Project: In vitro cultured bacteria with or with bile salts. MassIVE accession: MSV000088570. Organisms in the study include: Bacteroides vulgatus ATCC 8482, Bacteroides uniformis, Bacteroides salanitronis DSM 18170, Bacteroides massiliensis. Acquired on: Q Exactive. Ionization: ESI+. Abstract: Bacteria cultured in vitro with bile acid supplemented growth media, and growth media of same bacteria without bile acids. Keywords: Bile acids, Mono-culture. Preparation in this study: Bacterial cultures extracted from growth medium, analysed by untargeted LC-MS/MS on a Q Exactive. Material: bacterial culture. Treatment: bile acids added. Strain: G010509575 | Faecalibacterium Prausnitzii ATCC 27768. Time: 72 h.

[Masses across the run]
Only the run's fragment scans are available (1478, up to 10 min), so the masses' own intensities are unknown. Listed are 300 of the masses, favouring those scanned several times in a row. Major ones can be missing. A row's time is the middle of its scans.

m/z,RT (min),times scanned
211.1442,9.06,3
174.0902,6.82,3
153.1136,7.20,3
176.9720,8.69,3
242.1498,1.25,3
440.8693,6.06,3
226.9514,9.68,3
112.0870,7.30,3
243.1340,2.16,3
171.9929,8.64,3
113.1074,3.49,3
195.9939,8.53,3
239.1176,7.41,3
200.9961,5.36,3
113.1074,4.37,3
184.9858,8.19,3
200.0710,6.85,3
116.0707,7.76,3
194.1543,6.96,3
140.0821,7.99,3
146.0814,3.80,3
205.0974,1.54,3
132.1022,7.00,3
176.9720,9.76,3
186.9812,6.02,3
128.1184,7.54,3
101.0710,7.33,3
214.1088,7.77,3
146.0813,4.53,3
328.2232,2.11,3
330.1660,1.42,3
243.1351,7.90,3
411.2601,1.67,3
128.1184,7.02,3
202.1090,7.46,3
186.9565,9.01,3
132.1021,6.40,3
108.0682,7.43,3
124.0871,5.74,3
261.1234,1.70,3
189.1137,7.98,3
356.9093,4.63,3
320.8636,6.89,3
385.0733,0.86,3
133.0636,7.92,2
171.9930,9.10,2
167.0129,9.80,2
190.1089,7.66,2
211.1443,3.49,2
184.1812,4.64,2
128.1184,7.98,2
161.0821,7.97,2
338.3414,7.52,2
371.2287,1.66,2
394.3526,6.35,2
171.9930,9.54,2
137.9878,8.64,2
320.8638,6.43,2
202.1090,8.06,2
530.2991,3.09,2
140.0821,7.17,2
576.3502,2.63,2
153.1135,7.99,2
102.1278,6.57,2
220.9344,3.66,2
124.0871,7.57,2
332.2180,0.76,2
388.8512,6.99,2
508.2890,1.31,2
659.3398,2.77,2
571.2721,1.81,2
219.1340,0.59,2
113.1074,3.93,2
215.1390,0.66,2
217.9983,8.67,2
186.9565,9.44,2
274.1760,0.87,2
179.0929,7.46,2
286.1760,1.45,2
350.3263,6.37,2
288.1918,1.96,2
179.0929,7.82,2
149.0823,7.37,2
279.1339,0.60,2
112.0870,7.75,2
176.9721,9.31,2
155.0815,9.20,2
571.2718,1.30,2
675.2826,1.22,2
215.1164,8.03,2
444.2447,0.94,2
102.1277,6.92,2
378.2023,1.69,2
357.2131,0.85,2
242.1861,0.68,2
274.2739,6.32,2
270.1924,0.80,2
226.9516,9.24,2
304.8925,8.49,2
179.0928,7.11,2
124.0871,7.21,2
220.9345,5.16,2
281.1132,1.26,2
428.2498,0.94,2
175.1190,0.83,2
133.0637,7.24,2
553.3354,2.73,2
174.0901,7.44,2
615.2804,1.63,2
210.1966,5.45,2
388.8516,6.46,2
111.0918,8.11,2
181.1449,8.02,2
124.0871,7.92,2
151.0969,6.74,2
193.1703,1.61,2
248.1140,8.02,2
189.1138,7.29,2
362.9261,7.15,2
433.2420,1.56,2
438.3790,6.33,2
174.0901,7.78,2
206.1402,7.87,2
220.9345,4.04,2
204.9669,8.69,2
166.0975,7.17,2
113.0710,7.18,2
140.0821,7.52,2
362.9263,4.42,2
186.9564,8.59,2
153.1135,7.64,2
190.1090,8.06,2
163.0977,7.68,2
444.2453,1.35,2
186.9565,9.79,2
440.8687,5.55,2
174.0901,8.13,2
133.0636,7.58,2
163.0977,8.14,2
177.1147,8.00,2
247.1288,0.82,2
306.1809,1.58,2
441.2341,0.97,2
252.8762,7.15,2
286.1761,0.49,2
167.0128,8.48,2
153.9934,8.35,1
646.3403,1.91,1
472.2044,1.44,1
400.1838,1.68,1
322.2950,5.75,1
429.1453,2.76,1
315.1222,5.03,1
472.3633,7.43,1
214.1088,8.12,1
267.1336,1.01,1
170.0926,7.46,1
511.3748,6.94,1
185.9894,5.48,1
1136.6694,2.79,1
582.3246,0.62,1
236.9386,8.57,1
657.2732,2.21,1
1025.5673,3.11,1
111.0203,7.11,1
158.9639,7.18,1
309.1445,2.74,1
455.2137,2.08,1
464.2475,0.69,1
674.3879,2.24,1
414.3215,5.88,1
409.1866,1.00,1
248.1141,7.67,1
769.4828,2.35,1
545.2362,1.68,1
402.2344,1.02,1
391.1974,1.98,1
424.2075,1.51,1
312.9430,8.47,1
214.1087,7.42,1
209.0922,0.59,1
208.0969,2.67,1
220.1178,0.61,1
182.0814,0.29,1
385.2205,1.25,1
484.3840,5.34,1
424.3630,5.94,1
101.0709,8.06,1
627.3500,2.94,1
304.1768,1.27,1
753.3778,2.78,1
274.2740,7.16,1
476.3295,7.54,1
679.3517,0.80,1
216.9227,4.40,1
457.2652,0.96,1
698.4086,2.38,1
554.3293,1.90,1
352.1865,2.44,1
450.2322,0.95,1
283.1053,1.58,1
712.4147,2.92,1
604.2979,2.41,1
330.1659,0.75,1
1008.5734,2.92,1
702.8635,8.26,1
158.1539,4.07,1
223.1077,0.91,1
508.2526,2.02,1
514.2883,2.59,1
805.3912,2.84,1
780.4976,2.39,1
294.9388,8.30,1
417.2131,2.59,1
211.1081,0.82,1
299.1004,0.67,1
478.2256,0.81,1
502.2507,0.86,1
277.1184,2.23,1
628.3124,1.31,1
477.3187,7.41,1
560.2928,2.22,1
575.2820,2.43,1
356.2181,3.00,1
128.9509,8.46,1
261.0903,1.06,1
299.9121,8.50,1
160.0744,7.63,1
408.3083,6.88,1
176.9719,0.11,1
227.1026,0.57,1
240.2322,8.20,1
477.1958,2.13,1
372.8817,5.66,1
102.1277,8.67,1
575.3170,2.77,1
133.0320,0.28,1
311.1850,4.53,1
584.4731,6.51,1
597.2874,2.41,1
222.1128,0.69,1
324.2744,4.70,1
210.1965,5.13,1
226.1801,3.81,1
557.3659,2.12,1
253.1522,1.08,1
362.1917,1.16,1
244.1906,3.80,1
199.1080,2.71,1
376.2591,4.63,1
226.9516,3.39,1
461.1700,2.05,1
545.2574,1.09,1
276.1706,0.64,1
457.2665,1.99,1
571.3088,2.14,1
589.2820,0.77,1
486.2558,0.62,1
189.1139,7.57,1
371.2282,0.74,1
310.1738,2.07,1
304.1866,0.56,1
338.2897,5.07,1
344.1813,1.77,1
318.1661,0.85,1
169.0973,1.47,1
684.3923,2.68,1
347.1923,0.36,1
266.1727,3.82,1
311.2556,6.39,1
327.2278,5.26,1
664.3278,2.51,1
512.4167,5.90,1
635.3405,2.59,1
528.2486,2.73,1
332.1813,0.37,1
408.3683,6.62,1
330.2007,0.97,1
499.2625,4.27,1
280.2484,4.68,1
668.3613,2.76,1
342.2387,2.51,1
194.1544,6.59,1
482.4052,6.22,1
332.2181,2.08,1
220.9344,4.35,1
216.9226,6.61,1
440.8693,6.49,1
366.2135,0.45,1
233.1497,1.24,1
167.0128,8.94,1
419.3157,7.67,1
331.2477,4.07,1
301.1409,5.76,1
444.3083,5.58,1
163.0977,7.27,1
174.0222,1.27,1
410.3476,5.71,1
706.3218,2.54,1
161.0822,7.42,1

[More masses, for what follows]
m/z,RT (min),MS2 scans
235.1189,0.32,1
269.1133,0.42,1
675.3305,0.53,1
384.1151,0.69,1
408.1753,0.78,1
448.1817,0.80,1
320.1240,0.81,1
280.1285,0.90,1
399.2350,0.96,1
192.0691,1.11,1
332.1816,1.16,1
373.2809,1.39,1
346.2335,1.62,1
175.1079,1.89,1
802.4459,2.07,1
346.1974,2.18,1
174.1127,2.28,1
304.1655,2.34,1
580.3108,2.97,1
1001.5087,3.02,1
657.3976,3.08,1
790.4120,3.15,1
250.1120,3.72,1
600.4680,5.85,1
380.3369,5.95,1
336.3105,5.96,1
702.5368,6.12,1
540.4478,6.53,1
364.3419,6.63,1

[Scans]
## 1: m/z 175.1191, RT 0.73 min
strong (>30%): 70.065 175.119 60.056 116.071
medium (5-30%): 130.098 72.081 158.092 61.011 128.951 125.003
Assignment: [M+H]+ of C6H14N4O2. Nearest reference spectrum Arginine, N=C(N)NCCCC(N)C(=O)O; the fit is partial, so an isomer is as likely. Class: Organic acids and derivatives / Carboxylic acids and derivatives.
Fragment ions: 70.065 C4H8N+ loss of C2H7N3O2 | 72.081 C4H10N+ loss of C2H5N3O2 | 116.071 C5H10NO2+ loss of CH5N3 | 130.098 C5H12N3O+ loss of CH3NO | 158.092 C6H12N3O2+ loss of NH3 | 175.119 C6H15N4O2+ precursor

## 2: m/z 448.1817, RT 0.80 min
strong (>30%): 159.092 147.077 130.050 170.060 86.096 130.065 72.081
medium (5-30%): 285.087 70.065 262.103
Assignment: [M+H]+ of C20H25N5O7; a weak lead is NC(=O)CCC(NC(=O)C(CC(=O)O)NC(=O)C(N)Cc1c[nH]c2ccccc12)C(=O)O or something close to it. Likely class: Polypeptides.
Fragment ions: 70.065 C4H8N+ | 72.081 C4H10N+ | 86.096 C5H12N+ | 130.050 C5H8NO3+ | 130.065 C9H8N+ | 147.077 C5H11N2O3+ | 159.092 C10H11N2+ | 170.060 C11H8NO+ | 262.103 C9H16N3O6+ loss of C11H10N2O | 285.087 C15H13N2O4+ loss of C5H13N3O3

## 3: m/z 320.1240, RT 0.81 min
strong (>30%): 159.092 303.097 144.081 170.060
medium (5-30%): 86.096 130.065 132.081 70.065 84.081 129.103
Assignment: Likely Tryptophyl-Aspartate, NC(Cc1c[nH]c2ccccc12)C(=O)NC(CC(=O)O)C(=O)O or a close isomer (C15H17N3O5, [M+H]+). Likely class: Carboxylic acids and derivatives.
Fragment ions: 70.065 C4H8N+ | 84.081 C5H10N+ | 86.096 C5H12N+ | 129.103 C6H13N2O+ loss of C9H5NO4 | 130.065 C9H8N+ loss of C6H10N2O5 | 132.081 C9H10N+ loss of C6H8N2O5 | 144.081 C10H10N+ loss of C5H8N2O5 | 159.092 C10H11N2+ loss of C5H7NO5 | 170.060 C11H8NO+ loss of C4H10N2O4 | 303.097 C15H15N2O5+ loss of NH3

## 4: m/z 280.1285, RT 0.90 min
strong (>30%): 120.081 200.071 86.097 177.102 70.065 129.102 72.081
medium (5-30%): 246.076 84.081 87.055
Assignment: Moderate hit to asparaginyl-phenylalanine, NC(=O)CC(N)C(=O)NC(Cc1ccccc1)C(=O)O; C13H17N3O4 as [M+H]+. The formula is firmer than the structure. Compound class: Organic acids and derivatives > Carboxylic acids and derivatives.
Fragment ions: 70.065 C4H8N+ | 72.081 C4H10N+ | 84.081 C5H10N+ loss of C8H8N2O4 | 86.097 C5H12N+ loss of C8H6N2O4 | 87.055 C3H7N2O+ loss of C10H11NO3 | 120.081 C8H10N+ loss of C5H8N2O4 | 177.102 C10H13N2O+ loss of C3H5NO3 | 200.071 C12H10NO2+

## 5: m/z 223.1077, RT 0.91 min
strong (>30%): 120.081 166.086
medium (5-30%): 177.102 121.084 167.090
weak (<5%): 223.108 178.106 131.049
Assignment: [M+H]+, C11H14N2O3, c1ccccc1CC(NC(=O)CN)C(=O)O, Glycyl-L-phenylalanine [level 2]. Compound class: Carboxylic acids and derivatives.
Fragment ions: 120.081 C8H10N+ phenylalanine immonium | 131.049 C9H7O+ loss of C2H8N2O2 | 166.086 C9H12NO2+ loss of C2H3NO | 177.102 C10H13N2O+ loss of CH2O2 | 223.108 C11H15N2O3+ precursor

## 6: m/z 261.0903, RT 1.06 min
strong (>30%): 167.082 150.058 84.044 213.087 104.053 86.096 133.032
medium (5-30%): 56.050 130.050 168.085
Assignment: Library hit: PyroGlu-Met; C10H16N2O4S; [M+H]+; CSCCC(NC(=O)C1CCC(=O)N1)C(=O)O. Class: Organic acids and derivatives / Carboxylic acids and derivatives.
Fragment ions: 84.044 C4H6NO+ loss of C6H11NO3S | 86.096 C5H12N+ loss of C5H5NO4S | 104.053 C4H10NS+ loss of C6H7NO4 | 130.050 C5H8NO3+ loss of C5H9NOS | 133.032 C5H9O2S+ loss of C5H8N2O2 | 150.058 C5H12NO2S+ loss of C5H5NO2 | 167.082 C8H11N2O2+ loss of C2H6O2S | 213.087 C9H13N2O4+ loss of CH4S

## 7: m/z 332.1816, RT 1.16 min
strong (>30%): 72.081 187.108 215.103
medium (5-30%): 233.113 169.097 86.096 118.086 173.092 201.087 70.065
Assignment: [M+H]+ of C14H25N3O6; a weak lead is Val-Asp-Val, CC(C)C(N)C(=O)NC(CC(=O)O)C(=O)NC(C(=O)O)C(C)C or something close to it.
Fragment ions: 70.065 C4H8N+ | 72.081 C4H10N+ | 86.096 C5H12N+ | 118.086 C5H12NO2+ | 169.097 C8H13N2O2+ loss of C6H13NO4 | 173.092 C7H13N2O3+ loss of C7H13NO3 | 187.108 C8H15N2O3+ loss of C6H11NO3 | 201.087 C8H13N2O4+ loss of C6H13NO2 | 215.103 C9H15N2O4+ loss of C5H11NO2 | 233.113 C9H17N2O5+ loss of C5H9NO

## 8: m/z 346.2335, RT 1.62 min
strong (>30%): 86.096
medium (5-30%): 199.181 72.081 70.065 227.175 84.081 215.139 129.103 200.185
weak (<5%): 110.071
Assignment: [M+H]+ of C16H31N3O5; a weak lead is Leu-Leu-Thr, CC(C)CC(N)C(=O)NC(CC(C)C)C(=O)NC(C(=O)O)C(C)O or something close to it. Likely class: Polypeptides.
Fragment ions: 70.065 C4H8N+ | 72.081 C4H10N+ | 84.081 C5H10N+ | 86.096 C5H12N+ | 110.071 C5H8N3+ | 129.103 C6H13N2O+ | 199.181 C11H23N2O+ loss of C5H9NO4 | 215.139 C10H19N2O3+ loss of C6H13NO2 | 227.175 C12H23N2O2+ loss of C4H9NO3

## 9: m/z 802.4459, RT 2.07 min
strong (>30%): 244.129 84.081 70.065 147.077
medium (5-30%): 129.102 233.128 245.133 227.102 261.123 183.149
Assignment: Likely CC(NC(=O)C(N)CCCCN)C(=O)NC(C(=O)N1CCCC1C(=O)NC(Cc1ccc(O)cc1)C(=O)N1CCCC1C(=O)NC(CCC(N)=O)C(=O)O)C(C)C or a close isomer (C38H59N9O10, [M+H]+). Likely class: Carboxylic acids and derivatives.
Fragment ions: 70.065 C4H8N+ | 84.081 C5H10N+ | 129.102 C6H13N2O+ | 147.077 C5H11N2O3+ | 183.149 C10H19N2O+ | 227.102 C10H15N2O4+ | 233.128 C13H17N2O2+ | 244.129 C10H18N3O4+ | 261.123 C14H17N2O3+

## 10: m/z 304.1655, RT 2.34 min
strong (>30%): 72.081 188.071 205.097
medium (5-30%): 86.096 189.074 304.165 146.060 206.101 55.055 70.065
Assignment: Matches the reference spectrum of Val-trp. Formula C16H21N3O3, ion [M+H]+, structure CC(C)C(N)C(=O)NC(Cc1c[nH]c2ccccc12)C(=O)O. Compound class: Organic acids and derivatives / Carboxylic acids and derivatives.
Fragment ions: 55.055 C4H7+ | 70.065 C4H8N+ | 72.081 C4H10N+ valine immonium | 86.096 C5H12N+ | 146.060 C9H8NO+ loss of C7H14N2O2 | 188.071 C11H10NO2+ loss of C5H12N2O | 205.097 C11H13N2O2+ loss of C5H9NO | 304.165 C16H22N3O3+ precursor

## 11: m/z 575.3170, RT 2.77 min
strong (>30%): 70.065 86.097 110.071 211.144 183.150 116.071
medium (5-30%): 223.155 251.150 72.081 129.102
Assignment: [M+Na]+ of C26H44N6O7; a weak lead is CCC(C)C(NC(=O)C(N)CC(N)=O)C(=O)N1CCCC1C(=O)N1CCCC1C(=O)NC(CC(C)C)C(=O)O or something close to it. Likely class: Polypeptides. This ion alone may not settle the call.
Fragment ions: 70.065 C4H8N+ | 72.081 C4H10N+ | 86.097 C5H12N+ | 110.071 C5H8N3+ | 116.071 C5H10NO2+ | 129.102 C6H13N2O+ | 183.150 C10H19N2O+ | 211.144 C11H19N2O2+ | 223.155 C11H19N4O+

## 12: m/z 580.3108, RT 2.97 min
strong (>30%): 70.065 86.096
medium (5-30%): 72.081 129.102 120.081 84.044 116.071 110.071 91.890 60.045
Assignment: Likely CC(C)C(N)C(=O)NC(C(=O)N1CCCC1C(=O)N1CCCC1C(=O)NC(Cc1ccccc1)C(=O)O)C(C)C or a close isomer (C29H43N5O6, [M+Na]+). Likely class: Polypeptides. This ion alone may not settle the call.
Fragment ions: 60.045 C2H6NO+ | 70.065 C4H8N+ | 72.081 C4H10N+ | 84.044 C4H6NO+ | 86.096 C5H12N+ | 110.071 C5H8N3+ | 116.071 C5H10NO2+ | 120.081 C8H10N+ | 129.102 C6H13N2O+

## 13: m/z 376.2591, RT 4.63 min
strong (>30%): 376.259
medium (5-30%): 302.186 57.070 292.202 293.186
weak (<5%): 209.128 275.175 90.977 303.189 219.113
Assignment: [M+H]+ of C21H33N3O3, probably CC(C)(C)C(=O)Nc1cc(NC(=O)C(C)(C)C)cc(NC(=O)C(C)(C)C)c1.
Possible structures for C21H33N3O3 [M+H]+ (probability): CC(C)(C)C(=O)Nc1cc(NC(=O)C(C)(C)C)cc(NC(=O)C(C)(C)C)c1 (73%) | something else (27%)
Fragment ions: 57.070 C4H9+ | 209.128 C11H17N2O2+ loss of C10H17NO | 219.113 C12H15N2O2+ loss of C9H19NO | 275.175 C16H23N2O2+ loss of C5H11NO | 292.202 C16H26N3O2+ loss of C5H8O | 293.186 C16H25N2O3+ loss of C5H9N | 302.186 C17H24N3O2+ loss of C4H10O | 376.259 C21H34N3O3+ precursor

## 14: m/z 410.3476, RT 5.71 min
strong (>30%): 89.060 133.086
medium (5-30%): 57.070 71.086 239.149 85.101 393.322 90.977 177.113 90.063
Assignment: [M+NH4]+ of C21H44O6; a weak lead is 2-[2-[2-[2-(2-undecoxyethoxy)ethoxy]ethoxy]ethoxy]ethanol, CCCCCCCCCCCOCCOCCOCCOCCOCCO or something close to it. Likely class: Organooxygen compounds.
Fragment ions: 57.070 C4H9+ | 71.086 C5H11+ | 85.101 C6H13+ | 239.149 C10H23O6+ loss of C11H25N | 393.322 C21H45O6+ loss of NH3

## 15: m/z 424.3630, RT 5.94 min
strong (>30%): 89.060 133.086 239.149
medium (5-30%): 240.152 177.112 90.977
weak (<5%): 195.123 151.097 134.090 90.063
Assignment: Likely Laureth-5, CCCCCCCCCCCCOCCOCCOCCOCCOCCO or a close isomer (C22H46O6, [M+NH4]+). Likely class: Organooxygen compounds.
Possible structures for C22H46O6 [M+NH4]+ (probability): Laureth-5, CCCCCCCCCCCCOCCOCCOCCOCCOCCO (49%) | CCCCCCCCCCC(C)OCCOCCOCCOCCOCCO (17%) | CCCCCCCCCC(CC)OCCOCCOCCOCCOCCO (9%) | CCCCCCCC(CCCC)OCCOCCOCCOCCOCCO (4%) | something else (21%)
Fragment ions: 151.097 C6H15O4+ | 195.123 C8H19O5+ | 239.149 C10H23O6+ loss of C12H27N

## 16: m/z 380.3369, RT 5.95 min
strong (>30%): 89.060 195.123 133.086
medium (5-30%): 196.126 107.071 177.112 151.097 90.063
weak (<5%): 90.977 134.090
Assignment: [M+NH4]+ of C20H42O5; a weak lead is 3,6,9,12-Tetraoxatetracosan-1-ol, CCCCCCCCCCCCOCCOCCOCCOCCO or something close to it. Likely class: Organooxygen compounds.
Fragment ions: 107.071 C4H11O3+ | 151.097 C6H15O4+ | 195.123 C8H19O5+ loss of C12H27N

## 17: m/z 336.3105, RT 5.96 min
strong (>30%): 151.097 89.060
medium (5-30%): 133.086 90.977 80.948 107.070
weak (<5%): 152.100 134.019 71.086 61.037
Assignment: Likely Triethylene Glycol Monododecyl Ether, CCCCCCCCCCCCOCCOCCOCCO or a close isomer (C18H38O4, [M+NH4]+). Likely class: Organooxygen compounds.
Fragment ions: 107.070 C4H11O3+ | 151.097 C6H15O4+ loss of C12H27N

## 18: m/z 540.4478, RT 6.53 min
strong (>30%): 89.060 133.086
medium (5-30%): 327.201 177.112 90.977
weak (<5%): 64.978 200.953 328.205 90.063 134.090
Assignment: [M+NH4]+ of C28H58O8; a weak lead is CCCCCCCCCCCCCCOCCOCCOCCOCCOCCOCCOCCO or something close to it. Likely class: Organooxygen compounds.
Fragment ions: 327.201 C14H31O8+

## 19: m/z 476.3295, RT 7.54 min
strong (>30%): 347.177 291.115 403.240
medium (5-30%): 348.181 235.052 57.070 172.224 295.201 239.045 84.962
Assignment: [M+NH4]+ of C28H43O3P; best candidate, uncertain: bis(2,4-ditert-butylphenyl) hydrogen phosphite, CC(C)(C)c1ccc(OP(O)Oc2ccc(C(C)(C)C)cc2C(C)(C)C)c(C(C)(C)C)c1. Likely class: Benzene and substituted derivatives.
Possible structures for C28H43O3P [M+NH4]+ (probability): bis(2,4-ditert-butylphenyl) hydrogen phosphite, CC(C)(C)c1ccc(OP(O)Oc2ccc(C(C)(C)C)cc2C(C)(C)C)c(C(C)(C)C)c1 (56%) | something else (44%)
Fragment ions: 57.070 C4H9+ | 235.052 C12H12O3P+ | 291.115 C16H20O3P+ loss of C12H27N | 347.177 C20H28O3P+ loss of C8H19N | 403.240 C24H36O3P+ loss of C4H11N

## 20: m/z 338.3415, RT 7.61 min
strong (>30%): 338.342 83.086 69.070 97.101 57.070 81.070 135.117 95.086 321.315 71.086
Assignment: FA 22:1 amide, C22H43NO, [M+H]+ (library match). (fatty acid amide).
Fragment ions: 57.070 C4H9+ | 69.070 C5H9+ | 71.086 C5H11+ | 81.070 C6H9+ | 83.086 C6H11+ | 95.086 C7H11+ | 97.101 C7H13+ | 135.117 C10H15+ | 321.315 C22H41O+ loss of NH3 | 338.342 C22H44NO+ precursor

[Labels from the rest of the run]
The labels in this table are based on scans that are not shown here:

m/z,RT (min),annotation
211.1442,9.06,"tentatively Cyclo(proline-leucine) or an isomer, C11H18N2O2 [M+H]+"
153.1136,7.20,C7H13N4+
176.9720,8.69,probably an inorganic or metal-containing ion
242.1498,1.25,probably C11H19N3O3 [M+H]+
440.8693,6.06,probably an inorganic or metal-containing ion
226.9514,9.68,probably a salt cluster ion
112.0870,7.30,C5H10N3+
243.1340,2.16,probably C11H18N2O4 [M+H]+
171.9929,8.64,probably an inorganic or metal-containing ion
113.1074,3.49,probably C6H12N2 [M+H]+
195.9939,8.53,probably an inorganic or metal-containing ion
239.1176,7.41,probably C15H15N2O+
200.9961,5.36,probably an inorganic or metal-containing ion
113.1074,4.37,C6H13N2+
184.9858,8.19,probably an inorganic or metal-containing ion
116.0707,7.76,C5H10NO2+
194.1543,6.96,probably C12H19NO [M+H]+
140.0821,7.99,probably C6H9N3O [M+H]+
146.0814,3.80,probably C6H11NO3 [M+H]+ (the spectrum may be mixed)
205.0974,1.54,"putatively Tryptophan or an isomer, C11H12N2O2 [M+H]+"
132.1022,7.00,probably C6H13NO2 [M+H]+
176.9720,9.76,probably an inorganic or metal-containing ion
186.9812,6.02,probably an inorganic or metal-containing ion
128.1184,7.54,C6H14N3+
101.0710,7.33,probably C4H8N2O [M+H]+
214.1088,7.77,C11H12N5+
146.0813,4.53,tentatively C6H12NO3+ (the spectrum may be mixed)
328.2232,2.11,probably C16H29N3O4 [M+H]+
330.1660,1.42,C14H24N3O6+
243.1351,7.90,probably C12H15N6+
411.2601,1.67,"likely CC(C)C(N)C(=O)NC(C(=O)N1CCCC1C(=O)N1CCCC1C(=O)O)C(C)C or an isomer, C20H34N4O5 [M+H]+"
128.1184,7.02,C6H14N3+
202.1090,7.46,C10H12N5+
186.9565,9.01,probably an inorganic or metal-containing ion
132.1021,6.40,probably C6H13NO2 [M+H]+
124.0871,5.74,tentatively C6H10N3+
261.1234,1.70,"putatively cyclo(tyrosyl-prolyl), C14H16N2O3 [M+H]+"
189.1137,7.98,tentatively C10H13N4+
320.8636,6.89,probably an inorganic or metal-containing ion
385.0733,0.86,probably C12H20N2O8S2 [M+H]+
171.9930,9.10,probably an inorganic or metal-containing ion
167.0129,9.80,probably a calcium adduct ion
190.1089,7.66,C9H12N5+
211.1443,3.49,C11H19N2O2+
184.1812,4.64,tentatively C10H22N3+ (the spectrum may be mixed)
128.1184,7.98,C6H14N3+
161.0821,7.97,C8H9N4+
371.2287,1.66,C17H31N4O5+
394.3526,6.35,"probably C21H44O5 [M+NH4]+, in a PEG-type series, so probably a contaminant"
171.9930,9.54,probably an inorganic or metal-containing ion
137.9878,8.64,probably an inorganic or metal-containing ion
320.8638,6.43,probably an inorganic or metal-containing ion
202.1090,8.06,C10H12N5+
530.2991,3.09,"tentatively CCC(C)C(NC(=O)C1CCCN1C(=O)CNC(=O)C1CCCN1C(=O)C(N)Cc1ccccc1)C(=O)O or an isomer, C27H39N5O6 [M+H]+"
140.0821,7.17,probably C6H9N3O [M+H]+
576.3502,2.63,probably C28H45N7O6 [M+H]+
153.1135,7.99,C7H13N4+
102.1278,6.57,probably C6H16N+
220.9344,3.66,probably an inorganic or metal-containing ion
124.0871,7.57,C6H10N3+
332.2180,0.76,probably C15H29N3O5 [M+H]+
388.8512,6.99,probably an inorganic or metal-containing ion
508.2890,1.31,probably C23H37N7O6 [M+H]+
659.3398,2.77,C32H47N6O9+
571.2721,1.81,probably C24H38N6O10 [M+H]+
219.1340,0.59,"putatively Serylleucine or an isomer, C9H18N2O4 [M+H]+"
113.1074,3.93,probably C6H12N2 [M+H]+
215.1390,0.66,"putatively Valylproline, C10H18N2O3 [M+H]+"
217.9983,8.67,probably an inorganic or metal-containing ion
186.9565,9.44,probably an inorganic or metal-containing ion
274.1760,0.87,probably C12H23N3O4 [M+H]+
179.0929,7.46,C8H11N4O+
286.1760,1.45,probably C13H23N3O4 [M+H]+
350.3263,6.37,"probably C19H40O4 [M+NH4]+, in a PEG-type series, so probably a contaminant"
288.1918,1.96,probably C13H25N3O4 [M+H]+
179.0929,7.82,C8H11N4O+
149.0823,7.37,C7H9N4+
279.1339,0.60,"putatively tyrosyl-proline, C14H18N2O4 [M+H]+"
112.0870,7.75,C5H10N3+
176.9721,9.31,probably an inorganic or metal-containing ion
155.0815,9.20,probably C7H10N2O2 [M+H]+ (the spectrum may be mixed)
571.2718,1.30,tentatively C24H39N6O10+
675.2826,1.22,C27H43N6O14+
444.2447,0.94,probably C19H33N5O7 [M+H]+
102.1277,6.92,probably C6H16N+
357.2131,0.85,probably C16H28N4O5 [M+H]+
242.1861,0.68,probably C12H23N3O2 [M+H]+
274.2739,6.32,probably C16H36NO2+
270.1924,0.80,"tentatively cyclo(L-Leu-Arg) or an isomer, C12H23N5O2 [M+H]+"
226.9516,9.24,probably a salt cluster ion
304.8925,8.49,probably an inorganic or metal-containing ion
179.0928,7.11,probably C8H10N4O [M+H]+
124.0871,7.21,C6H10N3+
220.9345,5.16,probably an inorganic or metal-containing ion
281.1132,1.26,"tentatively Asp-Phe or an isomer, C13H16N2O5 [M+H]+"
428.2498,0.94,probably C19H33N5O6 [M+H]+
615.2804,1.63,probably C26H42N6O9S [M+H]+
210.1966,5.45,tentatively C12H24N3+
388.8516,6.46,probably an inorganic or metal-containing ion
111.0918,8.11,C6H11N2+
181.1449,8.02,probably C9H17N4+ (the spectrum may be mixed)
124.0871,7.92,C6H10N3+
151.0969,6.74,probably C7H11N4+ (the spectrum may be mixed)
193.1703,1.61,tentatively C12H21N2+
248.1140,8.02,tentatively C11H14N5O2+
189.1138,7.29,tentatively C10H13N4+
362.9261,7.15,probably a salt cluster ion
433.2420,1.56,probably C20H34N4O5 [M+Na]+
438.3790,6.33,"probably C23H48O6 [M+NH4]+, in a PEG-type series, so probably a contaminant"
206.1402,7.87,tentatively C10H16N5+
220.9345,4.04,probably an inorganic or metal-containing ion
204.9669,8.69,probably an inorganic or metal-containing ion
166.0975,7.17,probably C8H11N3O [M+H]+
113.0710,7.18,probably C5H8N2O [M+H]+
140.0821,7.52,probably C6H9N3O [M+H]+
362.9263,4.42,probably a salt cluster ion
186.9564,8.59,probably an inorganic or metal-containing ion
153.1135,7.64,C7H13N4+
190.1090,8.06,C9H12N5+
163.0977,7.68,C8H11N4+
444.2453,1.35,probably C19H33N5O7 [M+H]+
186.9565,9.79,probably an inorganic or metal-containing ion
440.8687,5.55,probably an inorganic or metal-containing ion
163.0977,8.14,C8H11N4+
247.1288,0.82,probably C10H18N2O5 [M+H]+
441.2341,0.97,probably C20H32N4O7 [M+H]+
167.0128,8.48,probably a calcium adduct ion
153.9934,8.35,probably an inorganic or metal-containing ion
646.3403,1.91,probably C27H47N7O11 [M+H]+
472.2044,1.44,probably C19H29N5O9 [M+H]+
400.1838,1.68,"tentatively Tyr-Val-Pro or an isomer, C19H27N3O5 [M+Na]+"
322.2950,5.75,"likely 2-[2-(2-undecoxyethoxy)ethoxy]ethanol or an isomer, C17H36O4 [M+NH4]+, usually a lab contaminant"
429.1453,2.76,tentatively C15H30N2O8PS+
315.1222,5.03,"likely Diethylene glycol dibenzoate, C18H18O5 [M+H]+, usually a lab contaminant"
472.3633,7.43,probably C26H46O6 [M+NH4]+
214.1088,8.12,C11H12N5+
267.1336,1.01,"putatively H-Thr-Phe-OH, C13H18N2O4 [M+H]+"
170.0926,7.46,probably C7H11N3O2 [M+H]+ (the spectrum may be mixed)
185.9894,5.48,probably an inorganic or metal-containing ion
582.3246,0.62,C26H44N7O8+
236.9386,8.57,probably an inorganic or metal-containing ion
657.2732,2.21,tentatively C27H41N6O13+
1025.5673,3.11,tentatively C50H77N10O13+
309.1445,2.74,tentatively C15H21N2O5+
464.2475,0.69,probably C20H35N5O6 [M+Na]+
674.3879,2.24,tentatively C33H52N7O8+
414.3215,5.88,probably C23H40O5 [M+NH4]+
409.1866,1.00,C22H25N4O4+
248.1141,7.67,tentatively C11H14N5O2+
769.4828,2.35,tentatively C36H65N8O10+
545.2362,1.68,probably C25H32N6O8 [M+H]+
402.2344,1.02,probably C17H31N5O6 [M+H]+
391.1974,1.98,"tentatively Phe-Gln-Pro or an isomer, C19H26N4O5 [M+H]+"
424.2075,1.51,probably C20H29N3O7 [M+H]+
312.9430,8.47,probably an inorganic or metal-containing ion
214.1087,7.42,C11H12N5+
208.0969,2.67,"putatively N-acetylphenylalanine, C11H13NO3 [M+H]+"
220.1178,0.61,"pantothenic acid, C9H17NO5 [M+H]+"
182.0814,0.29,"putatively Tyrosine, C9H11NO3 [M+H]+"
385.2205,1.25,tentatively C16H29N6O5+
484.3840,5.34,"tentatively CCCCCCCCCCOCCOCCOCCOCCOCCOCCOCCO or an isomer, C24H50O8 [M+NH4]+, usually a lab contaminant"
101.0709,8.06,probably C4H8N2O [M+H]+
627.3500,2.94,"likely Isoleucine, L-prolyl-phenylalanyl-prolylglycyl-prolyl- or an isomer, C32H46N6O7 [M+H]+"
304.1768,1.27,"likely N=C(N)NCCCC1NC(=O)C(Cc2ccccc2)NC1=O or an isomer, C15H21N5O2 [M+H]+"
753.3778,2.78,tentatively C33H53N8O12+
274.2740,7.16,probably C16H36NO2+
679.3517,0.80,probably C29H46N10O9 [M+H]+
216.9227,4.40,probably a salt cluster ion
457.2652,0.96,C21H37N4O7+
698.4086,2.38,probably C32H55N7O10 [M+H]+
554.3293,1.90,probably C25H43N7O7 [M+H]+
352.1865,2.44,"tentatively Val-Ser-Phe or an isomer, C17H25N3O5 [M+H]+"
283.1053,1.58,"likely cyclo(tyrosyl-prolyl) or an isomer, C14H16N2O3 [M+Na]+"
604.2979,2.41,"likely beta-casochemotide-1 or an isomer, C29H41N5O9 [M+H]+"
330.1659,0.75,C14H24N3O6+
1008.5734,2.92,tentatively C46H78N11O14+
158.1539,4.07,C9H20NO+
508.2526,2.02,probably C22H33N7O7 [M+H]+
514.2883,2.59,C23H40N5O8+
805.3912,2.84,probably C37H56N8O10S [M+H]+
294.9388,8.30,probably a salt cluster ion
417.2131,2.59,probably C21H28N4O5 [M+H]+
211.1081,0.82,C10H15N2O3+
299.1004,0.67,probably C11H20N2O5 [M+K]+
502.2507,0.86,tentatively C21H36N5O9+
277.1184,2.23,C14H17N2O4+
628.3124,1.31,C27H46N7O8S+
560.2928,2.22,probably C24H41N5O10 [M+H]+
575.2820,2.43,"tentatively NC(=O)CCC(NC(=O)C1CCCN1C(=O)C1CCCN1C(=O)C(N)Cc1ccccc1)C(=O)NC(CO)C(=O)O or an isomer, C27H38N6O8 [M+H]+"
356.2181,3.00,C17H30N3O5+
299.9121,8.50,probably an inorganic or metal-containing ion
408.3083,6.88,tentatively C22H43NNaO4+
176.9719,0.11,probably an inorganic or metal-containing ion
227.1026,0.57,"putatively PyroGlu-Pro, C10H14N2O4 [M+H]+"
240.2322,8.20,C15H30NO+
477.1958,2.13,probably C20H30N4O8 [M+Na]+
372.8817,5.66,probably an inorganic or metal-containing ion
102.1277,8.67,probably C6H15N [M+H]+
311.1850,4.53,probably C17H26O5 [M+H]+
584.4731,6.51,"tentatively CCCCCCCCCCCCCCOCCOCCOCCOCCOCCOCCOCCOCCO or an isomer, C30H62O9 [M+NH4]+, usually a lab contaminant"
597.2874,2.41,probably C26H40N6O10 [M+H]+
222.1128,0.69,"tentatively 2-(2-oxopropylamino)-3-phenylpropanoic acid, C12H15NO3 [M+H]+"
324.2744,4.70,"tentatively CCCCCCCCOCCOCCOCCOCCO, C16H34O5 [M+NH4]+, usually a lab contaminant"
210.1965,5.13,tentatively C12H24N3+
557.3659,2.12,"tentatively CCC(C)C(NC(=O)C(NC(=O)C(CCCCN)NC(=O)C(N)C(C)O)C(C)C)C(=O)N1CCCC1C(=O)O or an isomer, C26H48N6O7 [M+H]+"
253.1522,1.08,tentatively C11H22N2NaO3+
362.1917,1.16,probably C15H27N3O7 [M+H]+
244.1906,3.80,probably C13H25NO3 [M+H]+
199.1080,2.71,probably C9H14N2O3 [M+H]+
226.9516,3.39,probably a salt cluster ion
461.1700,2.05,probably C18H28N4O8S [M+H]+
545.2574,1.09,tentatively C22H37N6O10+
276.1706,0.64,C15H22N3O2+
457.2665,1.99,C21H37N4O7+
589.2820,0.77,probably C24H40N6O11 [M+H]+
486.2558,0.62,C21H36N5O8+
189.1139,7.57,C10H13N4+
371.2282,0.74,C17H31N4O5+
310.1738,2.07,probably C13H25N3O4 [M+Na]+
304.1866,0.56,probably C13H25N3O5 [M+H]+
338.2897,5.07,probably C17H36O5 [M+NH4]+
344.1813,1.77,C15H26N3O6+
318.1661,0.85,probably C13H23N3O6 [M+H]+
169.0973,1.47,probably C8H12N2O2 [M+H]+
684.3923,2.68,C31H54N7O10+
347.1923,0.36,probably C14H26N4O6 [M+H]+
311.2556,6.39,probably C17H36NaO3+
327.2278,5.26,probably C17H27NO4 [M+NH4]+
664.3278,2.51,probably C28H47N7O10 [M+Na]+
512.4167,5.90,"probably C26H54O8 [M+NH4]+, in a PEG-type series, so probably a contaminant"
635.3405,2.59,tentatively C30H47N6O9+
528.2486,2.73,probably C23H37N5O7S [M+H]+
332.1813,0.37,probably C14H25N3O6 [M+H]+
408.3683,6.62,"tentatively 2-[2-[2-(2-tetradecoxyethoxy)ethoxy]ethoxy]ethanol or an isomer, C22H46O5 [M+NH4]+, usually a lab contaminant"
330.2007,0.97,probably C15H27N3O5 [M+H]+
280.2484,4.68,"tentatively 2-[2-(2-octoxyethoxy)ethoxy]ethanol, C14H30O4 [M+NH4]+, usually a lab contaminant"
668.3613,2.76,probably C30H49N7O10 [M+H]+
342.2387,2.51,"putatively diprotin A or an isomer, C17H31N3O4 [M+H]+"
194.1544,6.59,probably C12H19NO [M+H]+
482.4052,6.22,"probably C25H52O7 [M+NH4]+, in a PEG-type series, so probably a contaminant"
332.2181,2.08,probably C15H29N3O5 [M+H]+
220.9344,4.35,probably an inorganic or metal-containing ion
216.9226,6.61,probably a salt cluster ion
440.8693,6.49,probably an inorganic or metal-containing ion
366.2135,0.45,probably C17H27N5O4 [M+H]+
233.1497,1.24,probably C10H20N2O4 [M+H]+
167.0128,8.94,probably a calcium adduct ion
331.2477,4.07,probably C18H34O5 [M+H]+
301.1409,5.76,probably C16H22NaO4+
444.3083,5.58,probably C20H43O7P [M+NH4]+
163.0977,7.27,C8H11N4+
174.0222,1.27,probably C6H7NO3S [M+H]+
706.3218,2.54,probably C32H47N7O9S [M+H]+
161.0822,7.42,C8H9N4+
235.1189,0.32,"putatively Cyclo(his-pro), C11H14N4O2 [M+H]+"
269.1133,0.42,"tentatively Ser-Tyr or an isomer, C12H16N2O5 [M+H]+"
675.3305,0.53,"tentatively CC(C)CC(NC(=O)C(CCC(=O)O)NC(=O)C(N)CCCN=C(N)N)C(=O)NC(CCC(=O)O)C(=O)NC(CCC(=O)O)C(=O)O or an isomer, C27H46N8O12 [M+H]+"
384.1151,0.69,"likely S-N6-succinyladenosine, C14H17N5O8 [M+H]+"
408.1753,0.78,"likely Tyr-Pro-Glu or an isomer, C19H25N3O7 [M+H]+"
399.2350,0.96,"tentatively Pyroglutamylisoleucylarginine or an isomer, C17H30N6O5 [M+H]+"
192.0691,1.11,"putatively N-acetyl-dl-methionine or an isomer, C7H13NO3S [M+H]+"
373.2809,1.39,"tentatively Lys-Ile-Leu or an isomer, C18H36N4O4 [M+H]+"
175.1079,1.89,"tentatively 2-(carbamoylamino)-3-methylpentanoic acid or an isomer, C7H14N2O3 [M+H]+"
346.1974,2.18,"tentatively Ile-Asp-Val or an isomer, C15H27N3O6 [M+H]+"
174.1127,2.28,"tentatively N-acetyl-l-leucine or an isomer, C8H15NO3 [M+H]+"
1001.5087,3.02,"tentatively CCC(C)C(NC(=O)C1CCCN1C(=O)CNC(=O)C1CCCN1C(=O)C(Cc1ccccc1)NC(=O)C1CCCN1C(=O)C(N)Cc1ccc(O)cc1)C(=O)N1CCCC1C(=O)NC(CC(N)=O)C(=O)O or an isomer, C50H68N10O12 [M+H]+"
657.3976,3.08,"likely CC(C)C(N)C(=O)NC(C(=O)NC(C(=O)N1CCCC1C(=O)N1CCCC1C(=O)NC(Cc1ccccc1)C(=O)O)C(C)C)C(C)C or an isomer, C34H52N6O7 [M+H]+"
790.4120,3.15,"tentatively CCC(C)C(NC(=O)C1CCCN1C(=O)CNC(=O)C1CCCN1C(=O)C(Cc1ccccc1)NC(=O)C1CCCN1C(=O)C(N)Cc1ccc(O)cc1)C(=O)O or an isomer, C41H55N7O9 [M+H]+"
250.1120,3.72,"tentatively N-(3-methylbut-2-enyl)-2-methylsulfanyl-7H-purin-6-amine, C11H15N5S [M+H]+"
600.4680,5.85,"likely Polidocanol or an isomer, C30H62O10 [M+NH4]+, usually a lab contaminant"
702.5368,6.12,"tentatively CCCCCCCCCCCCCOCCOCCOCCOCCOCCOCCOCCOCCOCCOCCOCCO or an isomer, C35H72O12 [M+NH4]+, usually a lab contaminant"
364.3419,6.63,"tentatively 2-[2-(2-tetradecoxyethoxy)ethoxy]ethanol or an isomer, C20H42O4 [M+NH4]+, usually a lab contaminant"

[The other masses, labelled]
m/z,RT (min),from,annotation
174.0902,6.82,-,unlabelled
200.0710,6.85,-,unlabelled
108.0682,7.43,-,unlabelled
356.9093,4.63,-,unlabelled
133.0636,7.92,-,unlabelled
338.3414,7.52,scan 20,"putatively FA 22:1 amide, C22H43NO [M+H]+, usually a lab contaminant"
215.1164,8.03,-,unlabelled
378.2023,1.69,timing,probably [M+H]+ of the molecule that gives 400.1838 (tentatively Tyr-Val-Pro or an isomer)
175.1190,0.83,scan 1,"tentatively Arginine or an isomer, C6H14N4O2 [M+H]+"
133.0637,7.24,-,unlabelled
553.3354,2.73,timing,probably [M+H]+ of the molecule that gives 575.3170 (C26H44N6O7)
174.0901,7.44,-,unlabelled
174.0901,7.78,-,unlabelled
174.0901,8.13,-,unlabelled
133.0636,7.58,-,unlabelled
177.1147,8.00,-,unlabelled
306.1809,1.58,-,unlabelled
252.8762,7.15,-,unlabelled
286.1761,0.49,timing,probably [M+H-H2O]+ of the molecule that gives 304.1866 (C13H25N3O5)
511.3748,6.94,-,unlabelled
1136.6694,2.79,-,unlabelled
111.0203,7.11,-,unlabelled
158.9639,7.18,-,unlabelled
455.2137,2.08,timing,probably [M+H]+ of the molecule that gives 477.1958 (C20H30N4O8)
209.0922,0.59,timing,probably [M+H-H2O]+ of the molecule that gives 227.1026 (putatively PyroGlu-Pro)
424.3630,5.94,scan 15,"likely Laureth-5 or an isomer, C22H46O6 [M+NH4]+, usually a lab contaminant"
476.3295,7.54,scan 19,"tentatively bis(2,4-ditert-butylphenyl) hydrogen phosphite, C28H43O3P [M+NH4]+, usually a lab contaminant"
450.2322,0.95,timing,probably [M+Na]+ of the molecule that gives 428.2498 (C19H33N5O6)
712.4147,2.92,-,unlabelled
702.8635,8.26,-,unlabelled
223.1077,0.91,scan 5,"putatively Glycyl-L-phenylalanine, C11H14N2O3 [M+H]+"
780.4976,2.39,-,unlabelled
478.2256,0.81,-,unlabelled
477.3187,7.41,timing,probably [M+Na]+ of the molecule that gives 472.3633 (C26H46O6)
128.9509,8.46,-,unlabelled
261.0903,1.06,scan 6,"putatively PyroGlu-Met, C10H16N2O4S [M+H]+"
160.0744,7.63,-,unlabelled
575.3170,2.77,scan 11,"tentatively CCC(C)C(NC(=O)C(N)CC(N)=O)C(=O)N1CCCC1C(=O)N1CCCC1C(=O)NC(CC(C)C)C(=O)O or an isomer, C26H44N6O7 [M+Na]+"
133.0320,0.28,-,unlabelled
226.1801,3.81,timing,probably [M+H-H2O]+ of the molecule that gives 244.1906 (C13H25NO3)
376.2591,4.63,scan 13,"likely CC(C)(C)C(=O)Nc1cc(NC(=O)C(C)(C)C)cc(NC(=O)C(C)(C)C)c1, C21H33N3O3 [M+H]+, usually a lab contaminant"
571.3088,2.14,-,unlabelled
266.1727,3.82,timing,probably [M+Na]+ of the molecule that gives 244.1906 (C13H25NO3)
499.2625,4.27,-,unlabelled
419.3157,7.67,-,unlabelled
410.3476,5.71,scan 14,"tentatively 2-[2-[2-[2-(2-undecoxyethoxy)ethoxy]ethoxy]ethoxy]ethanol or an isomer, C21H44O6 [M+NH4]+, usually a lab contaminant"
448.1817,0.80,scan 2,"tentatively NC(=O)CCC(NC(=O)C(CC(=O)O)NC(=O)C(N)Cc1c[nH]c2ccccc12)C(=O)O or an isomer, C20H25N5O7 [M+H]+"
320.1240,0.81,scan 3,"likely Tryptophyl-Aspartate or an isomer, C15H17N3O5 [M+H]+"
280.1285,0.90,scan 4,"tentatively asparaginyl-phenylalanine or an isomer, C13H17N3O4 [M+H]+"
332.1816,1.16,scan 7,"tentatively Val-Asp-Val or an isomer, C14H25N3O6 [M+H]+"
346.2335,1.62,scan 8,"tentatively Leu-Leu-Thr or an isomer, C16H31N3O5 [M+H]+"
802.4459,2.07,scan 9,"likely CC(NC(=O)C(N)CCCCN)C(=O)NC(C(=O)N1CCCC1C(=O)NC(Cc1ccc(O)cc1)C(=O)N1CCCC1C(=O)NC(CCC(N)=O)C(=O)O)C(C)C or an isomer, C38H59N9O10 [M+H]+"
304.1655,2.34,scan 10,"putatively Val-trp, C16H21N3O3 [M+H]+"
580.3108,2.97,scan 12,"likely CC(C)C(N)C(=O)NC(C(=O)N1CCCC1C(=O)N1CCCC1C(=O)NC(Cc1ccccc1)C(=O)O)C(C)C or an isomer, C29H43N5O6 [M+Na]+"
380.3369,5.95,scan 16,"tentatively 3,6,9,12-Tetraoxatetracosan-1-ol or an isomer, C20H42O5 [M+NH4]+, usually a lab contaminant"
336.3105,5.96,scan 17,"likely Triethylene Glycol Monododecyl Ether or an isomer, C18H38O4 [M+NH4]+, usually a lab contaminant"
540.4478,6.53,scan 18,"tentatively CCCCCCCCCCCCCCOCCOCCOCCOCCOCCOCCOCCO or an isomer, C28H58O8 [M+NH4]+, usually a lab contaminant"

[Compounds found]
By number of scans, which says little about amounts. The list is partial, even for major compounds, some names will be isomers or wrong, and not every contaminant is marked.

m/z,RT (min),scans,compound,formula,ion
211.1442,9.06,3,tentatively Cyclo(proline-leucine) or an isomer,C11H18N2O2,[M+H]+
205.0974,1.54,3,putatively Tryptophan or an isomer,C11H12N2O2,[M+H]+
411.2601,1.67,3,likely CC(C)C(N)C(=O)NC(C(=O)N1CCCC1C(=O)N1CCCC1C(=O)O)C(C)C or an isomer,C20H34N4O5,[M+H]+
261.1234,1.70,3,putatively cyclo(tyrosyl-prolyl),C14H16N2O3,[M+H]+
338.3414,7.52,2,"putatively FA 22:1 amide, usually a lab contaminant",C22H43NO,[M+H]+
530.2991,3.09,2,tentatively CCC(C)C(NC(=O)C1CCCN1C(=O)CNC(=O)C1CCCN1C(=O)C(N)Cc1ccccc1)C(=O)O or an isomer,C27H39N5O6,[M+H]+
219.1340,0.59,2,putatively Serylleucine or an isomer,C9H18N2O4,[M+H]+
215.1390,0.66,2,putatively Valylproline,C10H18N2O3,[M+H]+
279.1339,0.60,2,putatively tyrosyl-proline,C14H18N2O4,[M+H]+
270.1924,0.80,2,tentatively cyclo(L-Leu-Arg) or an isomer,C12H23N5O2,[M+H]+
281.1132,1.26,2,tentatively Asp-Phe or an isomer,C13H16N2O5,[M+H]+
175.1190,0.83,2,tentatively Arginine or an isomer,C6H14N4O2,[M+H]+
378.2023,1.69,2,tentatively Tyr-Val-Pro or an isomer,C19H27N3O5,probably [M+H]+
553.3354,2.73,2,tentatively CCC(C)C(NC(=O)C(N)CC(N)=O)C(=O)N1CCCC1C(=O)N1CCCC1C(=O)NC(CC(C)C)C(=O)O or an isomer,C26H44N6O7,probably [M+H]+
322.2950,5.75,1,"likely 2-[2-(2-undecoxyethoxy)ethoxy]ethanol or an isomer, usually a lab contaminant",C17H36O4,[M+NH4]+
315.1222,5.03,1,"likely Diethylene glycol dibenzoate, usually a lab contaminant",C18H18O5,[M+H]+
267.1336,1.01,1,putatively H-Thr-Phe-OH,C13H18N2O4,[M+H]+
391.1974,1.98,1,tentatively Phe-Gln-Pro or an isomer,C19H26N4O5,[M+H]+
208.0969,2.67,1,putatively N-acetylphenylalanine,C11H13NO3,[M+H]+
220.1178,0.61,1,pantothenic acid,C9H17NO5,[M+H]+
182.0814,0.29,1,putatively Tyrosine,C9H11NO3,[M+H]+
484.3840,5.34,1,"tentatively CCCCCCCCCCOCCOCCOCCOCCOCCOCCOCCO or an isomer, usually a lab contaminant",C24H50O8,[M+NH4]+
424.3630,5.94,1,"likely Laureth-5 or an isomer, usually a lab contaminant",C22H46O6,[M+NH4]+
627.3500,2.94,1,"likely Isoleucine, L-prolyl-phenylalanyl-prolylglycyl-prolyl- or an isomer",C32H46N6O7,[M+H]+
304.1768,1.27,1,likely N=C(N)NCCCC1NC(=O)C(Cc2ccccc2)NC1=O or an isomer,C15H21N5O2,[M+H]+
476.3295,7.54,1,"tentatively bis(2,4-ditert-butylphenyl) hydrogen phosphite, usually a lab contaminant",C28H43O3P,[M+NH4]+
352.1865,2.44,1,tentatively Val-Ser-Phe or an isomer,C17H25N3O5,[M+H]+
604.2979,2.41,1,likely beta-casochemotide-1 or an isomer,C29H41N5O9,[M+H]+
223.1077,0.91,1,putatively Glycyl-L-phenylalanine,C11H14N2O3,[M+H]+
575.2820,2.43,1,tentatively NC(=O)CCC(NC(=O)C1CCCN1C(=O)C1CCCN1C(=O)C(N)Cc1ccccc1)C(=O)NC(CO)C(=O)O or an isomer,C27H38N6O8,[M+H]+
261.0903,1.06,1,putatively PyroGlu-Met,C10H16N2O4S,[M+H]+
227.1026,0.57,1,putatively PyroGlu-Pro,C10H14N2O4,[M+H]+
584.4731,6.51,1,"tentatively CCCCCCCCCCCCCCOCCOCCOCCOCCOCCOCCOCCOCCO or an isomer, usually a lab contaminant",C30H62O9,[M+NH4]+
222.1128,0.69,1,tentatively 2-(2-oxopropylamino)-3-phenylpropanoic acid,C12H15NO3,[M+H]+
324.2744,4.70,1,"tentatively CCCCCCCCOCCOCCOCCOCCO, usually a lab contaminant",C16H34O5,[M+NH4]+
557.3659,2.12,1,tentatively CCC(C)C(NC(=O)C(NC(=O)C(CCCCN)NC(=O)C(N)C(C)O)C(C)C)C(=O)N1CCCC1C(=O)O or an isomer,C26H48N6O7,[M+H]+
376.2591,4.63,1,"likely CC(C)(C)C(=O)Nc1cc(NC(=O)C(C)(C)C)cc(NC(=O)C(C)(C)C)c1, usually a lab contaminant",C21H33N3O3,[M+H]+
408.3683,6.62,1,"tentatively 2-[2-[2-(2-tetradecoxyethoxy)ethoxy]ethoxy]ethanol or an isomer, usually a lab contaminant",C22H46O5,[M+NH4]+
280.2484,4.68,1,"tentatively 2-[2-(2-octoxyethoxy)ethoxy]ethanol, usually a lab contaminant",C14H30O4,[M+NH4]+
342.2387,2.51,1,putatively diprotin A or an isomer,C17H31N3O4,[M+H]+
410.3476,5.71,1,"tentatively 2-[2-[2-[2-(2-undecoxyethoxy)ethoxy]ethoxy]ethoxy]ethanol or an isomer, usually a lab contaminant",C21H44O6,[M+NH4]+
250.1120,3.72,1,tentatively N-(3-methylbut-2-enyl)-2-methylsulfanyl-7H-purin-6-amine,C11H15N5S,[M+H]+
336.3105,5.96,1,"likely Triethylene Glycol Monododecyl Ether or an isomer, usually a lab contaminant",C18H38O4,[M+NH4]+
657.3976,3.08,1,likely CC(C)C(N)C(=O)NC(C(=O)NC(C(=O)N1CCCC1C(=O)N1CCCC1C(=O)NC(Cc1ccccc1)C(=O)O)C(C)C)C(C)C or an isomer,C34H52N6O7,[M+H]+
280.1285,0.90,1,tentatively asparaginyl-phenylalanine or an isomer,C13H17N3O4,[M+H]+
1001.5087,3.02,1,tentatively CCC(C)C(NC(=O)C1CCCN1C(=O)CNC(=O)C1CCCN1C(=O)C(Cc1ccccc1)NC(=O)C1CCCN1C(=O)C(N)Cc1ccc(O)cc1)C(=O)N1CCCC1C(=O)NC(CC(N)=O)C(=O)O or an isomer,C50H68N10O12,[M+H]+
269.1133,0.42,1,tentatively Ser-Tyr or an isomer,C12H16N2O5,[M+H]+
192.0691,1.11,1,putatively N-acetyl-dl-methionine or an isomer,C7H13NO3S,[M+H]+
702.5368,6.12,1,"tentatively CCCCCCCCCCCCCOCCOCCOCCOCCOCCOCCOCCOCCOCCOCCOCCO or an isomer, usually a lab contaminant",C35H72O12,[M+NH4]+
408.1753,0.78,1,likely Tyr-Pro-Glu or an isomer,C19H25N3O7,[M+H]+
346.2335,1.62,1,tentatively Leu-Leu-Thr or an isomer,C16H31N3O5,[M+H]+
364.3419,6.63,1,"tentatively 2-[2-(2-tetradecoxyethoxy)ethoxy]ethanol or an isomer, usually a lab contaminant",C20H42O4,[M+NH4]+
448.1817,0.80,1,tentatively NC(=O)CCC(NC(=O)C(CC(=O)O)NC(=O)C(N)Cc1c[nH]c2ccccc12)C(=O)O or an isomer,C20H25N5O7,[M+H]+
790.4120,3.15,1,tentatively CCC(C)C(NC(=O)C1CCCN1C(=O)CNC(=O)C1CCCN1C(=O)C(Cc1ccccc1)NC(=O)C1CCCN1C(=O)C(N)Cc1ccc(O)cc1)C(=O)O or an isomer,C41H55N7O9,[M+H]+
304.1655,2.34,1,putatively Val-trp,C16H21N3O3,[M+H]+
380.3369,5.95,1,"tentatively 3,6,9,12-Tetraoxatetracosan-1-ol or an isomer, usually a lab contaminant",C20H42O5,[M+NH4]+
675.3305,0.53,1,tentatively CC(C)CC(NC(=O)C(CCC(=O)O)NC(=O)C(N)CCCN=C(N)N)C(=O)NC(CCC(=O)O)C(=O)NC(CCC(=O)O)C(=O)O or an isomer,C27H46N8O12,[M+H]+
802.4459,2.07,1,likely CC(NC(=O)C(N)CCCCN)C(=O)NC(C(=O)N1CCCC1C(=O)NC(Cc1ccc(O)cc1)C(=O)N1CCCC1C(=O)NC(CCC(N)=O)C(=O)O)C(C)C or an isomer,C38H59N9O10,[M+H]+
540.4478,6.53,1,"tentatively CCCCCCCCCCCCCCOCCOCCOCCOCCOCCOCCOCCO or an isomer, usually a lab contaminant",C28H58O8,[M+NH4]+
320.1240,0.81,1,likely Tryptophyl-Aspartate or an isomer,C15H17N3O5,[M+H]+
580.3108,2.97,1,likely CC(C)C(N)C(=O)NC(C(=O)N1CCCC1C(=O)N1CCCC1C(=O)NC(Cc1ccccc1)C(=O)O)C(C)C or an isomer,C29H43N5O6,[M+Na]+
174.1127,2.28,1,tentatively N-acetyl-l-leucine or an isomer,C8H15NO3,[M+H]+
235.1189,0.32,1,putatively Cyclo(his-pro),C11H14N4O2,[M+H]+
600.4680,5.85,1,"likely Polidocanol or an isomer, usually a lab contaminant",C30H62O10,[M+NH4]+
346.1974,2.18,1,tentatively Ile-Asp-Val or an isomer,C15H27N3O6,[M+H]+
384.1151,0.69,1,likely S-N6-succinyladenosine,C14H17N5O8,[M+H]+
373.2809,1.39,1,tentatively Lys-Ile-Leu or an isomer,C18H36N4O4,[M+H]+
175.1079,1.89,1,tentatively 2-(carbamoylamino)-3-methylpentanoic acid or an isomer,C7H14N2O3,[M+H]+
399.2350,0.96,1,tentatively Pyroglutamylisoleucylarginine or an isomer,C17H30N6O5,[M+H]+
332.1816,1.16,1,tentatively Val-Asp-Val or an isomer,C14H25N3O6,[M+H]+